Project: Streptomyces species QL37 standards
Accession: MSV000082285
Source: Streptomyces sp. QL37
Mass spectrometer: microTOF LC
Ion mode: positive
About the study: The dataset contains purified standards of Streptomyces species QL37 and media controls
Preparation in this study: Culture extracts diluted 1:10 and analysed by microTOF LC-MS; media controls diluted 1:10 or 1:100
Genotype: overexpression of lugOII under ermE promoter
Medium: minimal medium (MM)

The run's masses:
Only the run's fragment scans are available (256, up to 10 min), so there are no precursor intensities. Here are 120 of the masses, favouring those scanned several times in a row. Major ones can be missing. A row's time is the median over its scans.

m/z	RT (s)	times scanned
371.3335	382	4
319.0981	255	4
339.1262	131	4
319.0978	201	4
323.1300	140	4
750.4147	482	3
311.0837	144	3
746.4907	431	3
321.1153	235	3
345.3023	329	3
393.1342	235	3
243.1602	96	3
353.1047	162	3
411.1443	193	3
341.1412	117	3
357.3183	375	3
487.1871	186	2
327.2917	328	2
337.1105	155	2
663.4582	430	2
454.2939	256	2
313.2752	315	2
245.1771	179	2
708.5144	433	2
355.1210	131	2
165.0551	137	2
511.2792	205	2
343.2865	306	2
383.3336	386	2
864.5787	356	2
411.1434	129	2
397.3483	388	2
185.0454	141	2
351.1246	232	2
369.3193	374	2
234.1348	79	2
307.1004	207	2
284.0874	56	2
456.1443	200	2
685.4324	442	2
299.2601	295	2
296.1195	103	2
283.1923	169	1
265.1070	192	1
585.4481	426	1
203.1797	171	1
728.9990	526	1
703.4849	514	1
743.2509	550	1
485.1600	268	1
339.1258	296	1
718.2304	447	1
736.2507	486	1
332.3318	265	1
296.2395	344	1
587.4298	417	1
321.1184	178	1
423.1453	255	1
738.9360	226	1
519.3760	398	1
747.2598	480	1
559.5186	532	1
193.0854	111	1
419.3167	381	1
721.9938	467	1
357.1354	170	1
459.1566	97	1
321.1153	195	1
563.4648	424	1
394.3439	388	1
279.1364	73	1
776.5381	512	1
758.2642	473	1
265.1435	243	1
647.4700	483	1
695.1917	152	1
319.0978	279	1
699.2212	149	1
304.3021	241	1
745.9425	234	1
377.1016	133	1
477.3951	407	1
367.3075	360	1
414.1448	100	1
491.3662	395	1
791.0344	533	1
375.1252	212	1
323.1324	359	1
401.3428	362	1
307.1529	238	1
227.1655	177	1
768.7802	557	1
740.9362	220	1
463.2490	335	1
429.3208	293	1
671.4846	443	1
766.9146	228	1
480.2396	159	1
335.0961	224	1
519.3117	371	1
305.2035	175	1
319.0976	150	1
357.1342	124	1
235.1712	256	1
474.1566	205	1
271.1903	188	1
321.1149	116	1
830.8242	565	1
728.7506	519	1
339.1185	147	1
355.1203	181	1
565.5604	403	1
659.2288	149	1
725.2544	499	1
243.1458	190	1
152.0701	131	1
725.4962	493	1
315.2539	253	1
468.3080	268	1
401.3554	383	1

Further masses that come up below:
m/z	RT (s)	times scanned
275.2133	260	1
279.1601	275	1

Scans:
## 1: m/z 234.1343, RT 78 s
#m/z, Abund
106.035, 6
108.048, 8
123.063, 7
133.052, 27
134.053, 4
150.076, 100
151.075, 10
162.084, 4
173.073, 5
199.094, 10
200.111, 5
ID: C11H16N5O+; most likely C11H15N5O as [M+H]+. No structure assigned. A better scan would help confirm this.
Annotated peaks: 150.076 C6H8N5+ (loss of C5H8O)
Structure candidates for C11H15N5O [M+H]+, most likely first: 2-methyl-4-[(9-methylpurin-6-yl)amino]but-2-en-1-ol, CC(=CCNc1ncnc2c1ncn2C)CO 0.29; 2-methyl-4-[(7-methylpurin-6-yl)amino]but-2-en-1-ol, CC(=CCNc1ncnc2ncn(C)c12)CO 0.04; CC(=CCNc1ncn(C)c2ncnc1-2)CO (in silico) 0.04; not listed 0.63

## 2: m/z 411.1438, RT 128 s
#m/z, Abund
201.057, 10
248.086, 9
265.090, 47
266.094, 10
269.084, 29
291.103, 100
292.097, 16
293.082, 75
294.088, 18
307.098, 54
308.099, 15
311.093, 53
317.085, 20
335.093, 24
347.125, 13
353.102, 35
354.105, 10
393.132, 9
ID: C23H23O7+; most likely C23H22O7 as [M+H]+. No structure assigned.
Annotated peaks: 201.057 C12H9O3+; 269.084 C16H13O4+; 291.103 C19H15O3+; 293.082 C18H13O4+; 307.098 C19H15O4+; 311.093 C18H15O5+; 335.093 C20H15O5+ (loss of C3H8O2); 347.125 C22H19O4+ (loss of CH2O2 + H2O); 353.102 C20H17O6+ (loss of C3H6O); 393.132 C23H21O6+ (loss of H2O)

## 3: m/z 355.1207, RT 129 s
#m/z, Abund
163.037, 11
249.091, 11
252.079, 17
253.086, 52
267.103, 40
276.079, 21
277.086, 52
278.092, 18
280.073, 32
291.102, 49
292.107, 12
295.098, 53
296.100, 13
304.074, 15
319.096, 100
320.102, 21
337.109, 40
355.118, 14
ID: C20H19O6+; most likely C20H18O6 as [M+H]+. No structure assigned.
Annotated peaks: 163.037 C9H7O3+; 249.091 C17H13O2+; 253.086 C16H13O3+; 267.103 C17H15O3+ (loss of C3H4O3); 277.086 C18H13O3+ (loss of C2H6O3); 291.102 C19H15O3+ (loss of CH2O2 + H2O); 295.098 C18H15O4+ (loss of C2H4O2); 319.096 C20H15O4+ (loss of 2 H2O); 337.109 C20H17O5+ (loss of H2O); 355.118 C20H19O6+ (precursor)

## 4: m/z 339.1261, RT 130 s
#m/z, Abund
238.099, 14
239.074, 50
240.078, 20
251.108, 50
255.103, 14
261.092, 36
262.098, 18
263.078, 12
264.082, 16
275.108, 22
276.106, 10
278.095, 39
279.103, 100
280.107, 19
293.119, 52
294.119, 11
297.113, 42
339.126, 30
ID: C20H19O5+; most likely C20H18O5 as [M+H]+. No structure assigned.
Annotated peaks: 251.108 C17H15O2+ (loss of C3H4O3); 255.103 C16H15O3+ (loss of C4H4O2); 261.092 C18H13O2+ (loss of C2H6O3); 275.108 C19H15O2+ (loss of CH2O2 + H2O); 279.103 C18H15O3+ (loss of C2H4O2); 293.119 C19H17O3+ (loss of CH2O2); 297.113 C18H17O4+ (loss of C2H2O); 339.126 C20H19O5+ (precursor)
Structure candidates for C20H18O5 [M+H]+, most likely first: COc1cccc2c1C1Oc3ccc4c(c3C2O1)C(=O)CC(C)(O)C4 0.33; COc1cccc2c1C1OC2C23OC12C=CC1=C3C(=O)CC(C)(O)C1 0.08; 12-deoxo-12-hydroxy-8-O-methyltetrangomycin, COc1cccc2c1C(=O)c1ccc3c(c1C2O)C(=O)CC(C)(O)C3 0.07; not listed 0.52

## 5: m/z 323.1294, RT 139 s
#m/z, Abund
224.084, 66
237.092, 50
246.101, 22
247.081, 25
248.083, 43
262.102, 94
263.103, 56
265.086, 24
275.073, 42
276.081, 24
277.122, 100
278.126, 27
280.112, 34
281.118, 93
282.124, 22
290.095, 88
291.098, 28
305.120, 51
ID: C20H19O4+; most likely C20H18O4 as [M+H]+. No structure assigned.
Annotated peaks: 237.092 C16H13O2+ (loss of C4H6O2); 265.086 C17H13O3+ (loss of C3H6O); 275.073 C18H11O3+; 277.122 C19H17O2+ (loss of CH2O2); 281.118 C18H17O3+ (loss of C2H2O); 305.120 C20H17O3+ (loss of H2O)

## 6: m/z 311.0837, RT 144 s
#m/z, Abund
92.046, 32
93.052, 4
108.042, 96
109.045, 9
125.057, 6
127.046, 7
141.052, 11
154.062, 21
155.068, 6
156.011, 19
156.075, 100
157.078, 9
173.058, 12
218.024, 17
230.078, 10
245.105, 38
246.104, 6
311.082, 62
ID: [M+H]+ of Sulfadimethoxine (C12H14N4O4S); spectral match. COc1cc(NS(=O)(=O)c2ccc(N)cc2)nc(OC)n1 The isomer Sulfadoxine (COc1ncnc(NS(=O)(=O)c2ccc(N)cc2)c1OC) fits about as well.
Annotated peaks: 125.057 C2H9N2O4+; 154.062 C6H8N3O2+; 156.011 C6H6NO2S+; 156.075 C6H10N3O2+; 218.024 C6H8N3O4S+ (loss of C6H7N); 245.105 C12H13N4O2+ (loss of H2O2S); 311.082 C12H15N4O4S+ (precursor)

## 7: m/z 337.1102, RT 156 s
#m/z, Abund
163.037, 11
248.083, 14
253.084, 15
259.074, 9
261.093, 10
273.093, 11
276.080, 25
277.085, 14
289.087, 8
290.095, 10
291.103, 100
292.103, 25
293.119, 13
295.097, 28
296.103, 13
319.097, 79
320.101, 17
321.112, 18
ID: Formula C20H16O5, ion [M+H]+. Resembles 3-hydroxy-8-methoxy-3-methyl-2,4-dihydrobenzo[a]anthracene-1,7,12-trione (C1c2ccc3c(c2C(=O)CC1(C)O)C(=O)c1cccc(OC)c1C3=O) but not peak for peak; possibly an isomer.
Annotated peaks: 253.084 C16H13O3+ (loss of C4H4O2); 261.093 C18H13O2+ (loss of C2H4O3); 273.093 C19H13O2+ (loss of CH2O2 + H2O); 277.085 C18H13O3+ (loss of C2H4O2); 291.103 C19H15O3+ (loss of CH2O2); 293.119 C19H17O3+ (loss of CO2); 295.097 C18H15O4+ (loss of C2H2O); 319.097 C20H15O4+ (loss of H2O)

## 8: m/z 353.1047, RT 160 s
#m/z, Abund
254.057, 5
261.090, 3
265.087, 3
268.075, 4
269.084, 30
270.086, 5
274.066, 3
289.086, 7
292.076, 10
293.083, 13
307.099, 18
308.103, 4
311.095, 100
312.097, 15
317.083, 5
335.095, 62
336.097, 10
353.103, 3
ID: [M+H]+, C20H16O6, COc1cccc2c1C(=O)c1c(O)cc3c(c1C2=O)C(=O)CC(C)(O)C3, 3,6-dihydroxy-8-methoxy-3-methyl-2,4-dihydrobenzo[a]anthracene-1,7,12-trione [level 2].
Annotated peaks: 261.090 C18H13O2+ (loss of C2H4O4); 265.087 C17H13O3+ (loss of C3H4O3); 269.084 C16H13O4+ (loss of C4H4O2); 289.086 C19H13O3+ (loss of CH2O2 + H2O); 293.083 C18H13O4+ (loss of C2H4O2); 307.099 C19H15O4+ (loss of CH2O2); 317.083 C20H13O4+ (loss of 2 H2O); 335.095 C20H15O5+ (loss of H2O); 353.103 C20H17O6+ (precursor)

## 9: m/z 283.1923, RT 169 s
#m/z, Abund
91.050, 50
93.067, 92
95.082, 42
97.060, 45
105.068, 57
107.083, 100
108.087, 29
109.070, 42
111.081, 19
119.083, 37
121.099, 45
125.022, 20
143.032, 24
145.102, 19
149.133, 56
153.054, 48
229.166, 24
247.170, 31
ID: C16H27O4+; most likely C16H26O4 as [M+H]+. No structure assigned. Some main peaks are unassigned, so the spectrum may be mixed.

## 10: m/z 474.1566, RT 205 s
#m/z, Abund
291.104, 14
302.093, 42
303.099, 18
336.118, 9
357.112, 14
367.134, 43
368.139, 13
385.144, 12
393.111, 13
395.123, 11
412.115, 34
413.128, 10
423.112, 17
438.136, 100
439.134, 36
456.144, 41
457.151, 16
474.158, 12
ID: Level 3: C27H23NO7 | [M+H]+ | Lugdunomycin or isomer | COc1cccc2c1C(O)C13CC(O)CC1(C(=O)NC3=O)C21Oc2cc(C)cc3ccc(O)c1c23.
Annotated peaks: 291.104 C19H15O3+; 367.134 C25H19O3+; 385.144 C25H21O4+ (loss of C2H3NO3); 393.111 C26H17O4+; 412.115 C25H18NO5+ (loss of C2H6O2); 438.136 C27H20NO5+ (loss of 2 H2O); 456.144 C27H22NO6+ (loss of H2O); 474.158 C27H24NO7+ (precursor)

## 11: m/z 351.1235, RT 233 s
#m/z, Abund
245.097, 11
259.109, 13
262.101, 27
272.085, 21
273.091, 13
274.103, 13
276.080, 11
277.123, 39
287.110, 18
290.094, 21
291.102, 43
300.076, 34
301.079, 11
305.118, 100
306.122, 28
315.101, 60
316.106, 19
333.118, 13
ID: C21H19O5+; most likely C21H18O5 as [M+H]+. No structure assigned.
Annotated peaks: 245.097 C18H13O+; 259.109 C19H15O+ (loss of C2H4O4); 273.091 C19H13O2+ (loss of C2H6O3); 277.123 C19H17O2+ (loss of C2H2O3); 287.110 C20H15O2+ (loss of CH2O2 + H2O); 291.102 C19H15O3+ (loss of C2H4O2); 305.118 C20H17O3+ (loss of CH2O2); 315.101 C21H15O3+ (loss of 2 H2O)

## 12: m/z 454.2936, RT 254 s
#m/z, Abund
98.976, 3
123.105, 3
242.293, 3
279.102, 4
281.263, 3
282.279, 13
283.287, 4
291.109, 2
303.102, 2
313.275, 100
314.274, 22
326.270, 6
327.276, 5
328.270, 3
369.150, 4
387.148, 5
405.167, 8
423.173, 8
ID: lysophosphatidylethanolamine; LPE 16:0; C21H44NO7P; [M+H]+.
Annotated peaks: 282.279 C18H36NO+; 313.275 C19H37O3+; 326.270 C19H36NO3+

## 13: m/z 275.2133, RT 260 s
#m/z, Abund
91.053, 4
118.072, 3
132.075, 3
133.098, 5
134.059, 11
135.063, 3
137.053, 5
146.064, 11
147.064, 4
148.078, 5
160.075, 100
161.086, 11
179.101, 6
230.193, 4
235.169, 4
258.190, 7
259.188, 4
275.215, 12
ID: [M+H]+ of C17H26N2O; a weak lead is 3-[2-(heptylamino)ethyl]-1H-indol-5-ol, CCCCCCCNCCc1c[nH]c2ccc(O)cc12 or something close to it.
Annotated peaks: 134.059 C8H8NO+; 160.075 C10H10NO+; 230.193 C16H24N+ (loss of CH3NO); 275.215 C17H27N2O+ (precursor)

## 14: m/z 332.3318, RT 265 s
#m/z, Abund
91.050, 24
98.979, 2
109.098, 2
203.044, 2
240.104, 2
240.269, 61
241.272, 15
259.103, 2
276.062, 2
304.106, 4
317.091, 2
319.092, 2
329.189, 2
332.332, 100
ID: Likely Benzyl-dimethyl-tetradecylammonium, CCCCCCCCCCCCCC[N+](C)(C)Cc1ccccc1 or a close isomer (C23H42N, [M]+). A better scan would help confirm this.
Annotated peaks: 240.269 C16H34N+ (loss of C7H8); 332.332 C23H42N+ (precursor)
Structure candidates, most likely first: Benzyl-dimethyl-tetradecylammonium, CCCCCCCCCCCCCC[N+](C)(C)Cc1ccccc1 as [M]+ 0.38; N-benzylhexadecan-1-amine, CCCCCCCCCCCCCCCCNCc1ccccc1 as [M+H]+ 0.04; Piptamine(antibiotic), CCCCCCCCCCCCCCCN(C)Cc1ccccc1 as [M+H]+ 0.03; not listed 0.55

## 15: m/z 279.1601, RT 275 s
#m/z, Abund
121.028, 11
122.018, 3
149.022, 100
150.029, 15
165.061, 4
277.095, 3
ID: [M+H]+ of C16H22O4; a weak lead is Dibutyl phthalate, CCCCOC(=O)c1ccccc1C(=O)OCCCC or something close to it.
Annotated peaks: 121.028 C7H5O2+; 149.022 C8H5O3+

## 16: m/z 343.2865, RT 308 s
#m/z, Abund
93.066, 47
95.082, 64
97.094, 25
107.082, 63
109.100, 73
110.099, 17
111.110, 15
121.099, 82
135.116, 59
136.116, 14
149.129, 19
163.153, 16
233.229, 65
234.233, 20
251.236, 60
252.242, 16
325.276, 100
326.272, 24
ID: C20H39O4+; most likely C20H38O4 as [M+H]+. No structure assigned.

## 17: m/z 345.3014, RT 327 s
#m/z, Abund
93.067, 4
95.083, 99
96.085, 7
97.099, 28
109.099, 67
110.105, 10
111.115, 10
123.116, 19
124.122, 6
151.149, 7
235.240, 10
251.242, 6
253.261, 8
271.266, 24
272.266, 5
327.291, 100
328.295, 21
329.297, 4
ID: Likely the lipid MG 17:0 (C20H40O4, [M+H]+).

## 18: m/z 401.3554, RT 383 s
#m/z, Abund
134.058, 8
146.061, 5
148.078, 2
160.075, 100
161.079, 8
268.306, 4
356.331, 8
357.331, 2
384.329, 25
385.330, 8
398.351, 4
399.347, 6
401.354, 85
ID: [M+H]+ of C26H44N2O; a weak lead is 3-[2-(hexadecylamino)ethyl]-1H-indol-5-ol, CCCCCCCCCCCCCCCCNCCc1c[nH]c2ccc(O)cc12 or something close to it. Class: Indoles and derivatives.
Annotated peaks: 134.058 C8H8NO+; 146.061 C9H8NO+; 160.075 C10H10NO+; 356.331 C25H42N+ (loss of CH3NO); 384.329 C26H42NO+ (loss of NH3)

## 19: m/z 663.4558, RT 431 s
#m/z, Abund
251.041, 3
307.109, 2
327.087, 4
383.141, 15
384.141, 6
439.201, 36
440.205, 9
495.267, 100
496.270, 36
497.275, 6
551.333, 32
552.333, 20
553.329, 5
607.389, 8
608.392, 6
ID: C42H63O4P, seen as [M+H]+. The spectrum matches Tris(2,4-di-tert-butylphenyl)phosphate, CC(C)(C)c1ccc(OP(=O)(Oc2ccc(C(C)(C)C)cc2C(C)(C)C)Oc2ccc(C(C)(C)C)cc2C(C)(C)C)c(C(C)(C)C)c1 (MSI level 2).
Annotated peaks: 383.141 C22H24O4P+; 439.201 C26H32O4P+; 495.267 C30H40O4P+; 551.333 C34H48O4P+; 607.389 C38H56O4P+ (loss of C4H8)

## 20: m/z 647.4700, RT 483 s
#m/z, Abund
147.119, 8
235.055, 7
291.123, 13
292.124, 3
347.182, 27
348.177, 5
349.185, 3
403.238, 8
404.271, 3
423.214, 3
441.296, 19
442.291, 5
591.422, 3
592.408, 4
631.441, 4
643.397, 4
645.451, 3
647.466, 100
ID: [M+H]+ of C42H63O3P; best candidate, uncertain: Irgafos 168, CC(C)(C)c1ccc(OP(Oc2ccc(C(C)(C)C)cc2C(C)(C)C)Oc2ccc(C(C)(C)C)cc2C(C)(C)C)c(C(C)(C)C)c1. A better scan would help confirm this.
Annotated peaks: 147.119 C11H15+; 347.182 C27H23+; 403.238 C24H36O3P+; 647.466 C42H64O3P+ (precursor)
Structure candidates for C42H63O3P [M+H]+, most likely first: Irgafos 168, CC(C)(C)c1ccc(OP(Oc2ccc(C(C)(C)C)cc2C(C)(C)C)Oc2ccc(C(C)(C)C)cc2C(C)(C)C)c(C(C)(C)C)c1 0.53; not listed 0.47

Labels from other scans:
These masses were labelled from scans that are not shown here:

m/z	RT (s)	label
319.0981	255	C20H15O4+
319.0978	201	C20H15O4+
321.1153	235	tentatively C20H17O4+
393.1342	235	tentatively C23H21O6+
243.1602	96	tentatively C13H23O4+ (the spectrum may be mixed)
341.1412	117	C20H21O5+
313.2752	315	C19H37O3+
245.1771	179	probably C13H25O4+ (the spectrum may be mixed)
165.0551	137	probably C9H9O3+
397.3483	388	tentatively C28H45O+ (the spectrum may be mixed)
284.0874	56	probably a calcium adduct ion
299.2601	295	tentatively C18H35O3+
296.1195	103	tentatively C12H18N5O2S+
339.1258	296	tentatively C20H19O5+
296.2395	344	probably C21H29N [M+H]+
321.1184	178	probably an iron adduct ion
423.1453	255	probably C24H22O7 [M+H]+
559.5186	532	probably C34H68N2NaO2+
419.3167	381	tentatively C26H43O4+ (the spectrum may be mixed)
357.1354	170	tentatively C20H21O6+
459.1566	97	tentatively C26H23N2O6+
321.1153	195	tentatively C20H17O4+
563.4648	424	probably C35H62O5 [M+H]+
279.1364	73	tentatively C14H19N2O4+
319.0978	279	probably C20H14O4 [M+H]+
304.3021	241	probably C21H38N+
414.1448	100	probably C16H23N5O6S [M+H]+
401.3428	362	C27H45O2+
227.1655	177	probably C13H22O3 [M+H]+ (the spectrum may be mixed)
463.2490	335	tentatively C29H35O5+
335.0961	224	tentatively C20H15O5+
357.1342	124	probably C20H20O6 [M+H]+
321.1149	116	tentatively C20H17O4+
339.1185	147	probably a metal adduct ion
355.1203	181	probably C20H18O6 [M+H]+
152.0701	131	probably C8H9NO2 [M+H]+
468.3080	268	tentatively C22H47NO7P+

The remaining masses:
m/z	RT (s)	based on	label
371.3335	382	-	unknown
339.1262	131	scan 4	probably C20H18O5 [M+H]+
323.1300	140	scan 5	probably C20H18O4 [M+H]+
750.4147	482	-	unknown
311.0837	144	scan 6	putatively Sulfadimethoxine or an isomer, C12H14N4O4S [M+H]+, often an added standard
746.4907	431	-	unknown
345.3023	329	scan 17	likely MG 17:0, C20H40O4 [M+H]+
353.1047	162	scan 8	putatively 3,6-dihydroxy-8-methoxy-3-methyl-2,4-dihydrobenzo[a]anthracene-1,7,12-trione, C20H16O6 [M+H]+
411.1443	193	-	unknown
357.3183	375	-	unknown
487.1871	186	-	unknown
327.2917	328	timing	probably [M+H-H2O]+ of the molecule that gives 345.3023 (likely MG 17:0)
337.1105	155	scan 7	tentatively 3-hydroxy-8-methoxy-3-methyl-2,4-dihydrobenzo[a]anthracene-1,7,12-trione or an isomer, C20H16O5 [M+H]+
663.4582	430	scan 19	putatively Tris(2,4-di-tert-butylphenyl)phosphate, C42H63O4P [M+H]+, usually a lab contaminant
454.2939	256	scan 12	LPE 16:0, C21H44NO7P [M+H]+
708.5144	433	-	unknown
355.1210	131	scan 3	probably C20H18O6 [M+H]+
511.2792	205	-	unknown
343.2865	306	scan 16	probably C20H38O4 [M+H]+
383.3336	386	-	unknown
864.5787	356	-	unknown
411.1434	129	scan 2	probably C23H22O7 [M+H]+
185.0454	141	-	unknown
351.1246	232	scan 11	probably C21H18O5 [M+H]+
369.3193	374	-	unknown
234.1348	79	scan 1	probably C11H15N5O [M+H]+
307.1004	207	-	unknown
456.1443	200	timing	probably [M+H-H2O]+ of the molecule that gives 474.1566 (tentatively Lugdunomycin or an isomer)
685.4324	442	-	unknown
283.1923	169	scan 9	probably C16H26O4 [M+H]+ (the spectrum may be mixed)
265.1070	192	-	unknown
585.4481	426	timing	probably [M+Na]+ of the molecule that gives 563.4648 (C35H62O5)
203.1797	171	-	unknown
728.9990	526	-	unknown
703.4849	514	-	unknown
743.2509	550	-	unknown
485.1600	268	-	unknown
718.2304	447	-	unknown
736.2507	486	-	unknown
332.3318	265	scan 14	likely Benzyl-dimethyl-tetradecylammonium or an isomer, C23H42N [M]+, usually a lab contaminant
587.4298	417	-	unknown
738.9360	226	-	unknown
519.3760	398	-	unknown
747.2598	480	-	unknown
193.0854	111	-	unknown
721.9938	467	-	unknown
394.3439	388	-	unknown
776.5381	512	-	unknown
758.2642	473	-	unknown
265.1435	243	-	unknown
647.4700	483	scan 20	tentatively Irgafos 168, C42H63O3P [M+H]+, usually a lab contaminant
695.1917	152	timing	probably [2M+Na]+ of the molecule that gives 337.1105 (C20H16O5)
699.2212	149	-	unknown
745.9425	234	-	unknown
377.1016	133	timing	probably [M+Na]+ of the molecule that gives 355.1210 (C20H18O6)
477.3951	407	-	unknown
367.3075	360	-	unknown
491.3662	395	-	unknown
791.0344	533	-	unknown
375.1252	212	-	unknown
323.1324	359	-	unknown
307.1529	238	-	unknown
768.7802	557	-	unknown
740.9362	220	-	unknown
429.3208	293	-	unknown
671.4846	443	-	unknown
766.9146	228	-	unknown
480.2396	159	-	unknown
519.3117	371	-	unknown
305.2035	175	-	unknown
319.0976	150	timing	probably [M+H-H2O]+ of the molecule that gives 337.1105 (C20H16O5)
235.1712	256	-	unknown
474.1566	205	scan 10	tentatively Lugdunomycin or an isomer, C27H23NO7 [M+H]+
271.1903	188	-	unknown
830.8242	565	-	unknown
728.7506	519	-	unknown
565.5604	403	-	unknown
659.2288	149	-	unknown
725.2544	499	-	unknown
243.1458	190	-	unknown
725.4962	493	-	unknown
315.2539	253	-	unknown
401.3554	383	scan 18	tentatively 3-[2-(hexadecylamino)ethyl]-1H-indol-5-ol or an isomer, C26H44N2O [M+H]+
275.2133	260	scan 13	tentatively 3-[2-(heptylamino)ethyl]-1H-indol-5-ol or an isomer, C17H26N2O [M+H]+
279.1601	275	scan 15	tentatively Dibutyl phthalate or an isomer, C16H22O4 [M+H]+, usually a lab contaminant

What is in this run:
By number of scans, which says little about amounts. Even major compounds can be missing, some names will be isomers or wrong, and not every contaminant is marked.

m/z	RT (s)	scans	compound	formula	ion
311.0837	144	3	putatively Sulfadimethoxine or an isomer, often an added standard	C12H14N4O4S	[M+H]+
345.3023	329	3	likely MG 17:0	C20H40O4	[M+H]+
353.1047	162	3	putatively 3,6-dihydroxy-8-methoxy-3-methyl-2,4-dihydrobenzo[a]anthracene-1,7,12-trione	C20H16O6	[M+H]+
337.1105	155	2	tentatively 3-hydroxy-8-methoxy-3-methyl-2,4-dihydrobenzo[a]anthracene-1,7,12-trione or an isomer	C20H16O5	[M+H]+
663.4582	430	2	putatively Tris(2,4-di-tert-butylphenyl)phosphate, usually a lab contaminant	C42H63O4P	[M+H]+
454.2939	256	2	LPE 16:0	C21H44NO7P	[M+H]+
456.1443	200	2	tentatively Lugdunomycin or an isomer	C27H23NO7	probably [M+H-H2O]+
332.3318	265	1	likely Benzyl-dimethyl-tetradecylammonium or an isomer, usually a lab contaminant	C23H42N	[M]+
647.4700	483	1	tentatively Irgafos 168, usually a lab contaminant	C42H63O3P	[M+H]+
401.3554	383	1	tentatively 3-[2-(hexadecylamino)ethyl]-1H-indol-5-ol or an isomer	C26H44N2O	[M+H]+
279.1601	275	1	tentatively Dibutyl phthalate or an isomer, usually a lab contaminant	C16H22O4	[M+H]+
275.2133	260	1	tentatively 3-[2-(heptylamino)ethyl]-1H-indol-5-ol or an isomer	C17H26N2O	[M+H]+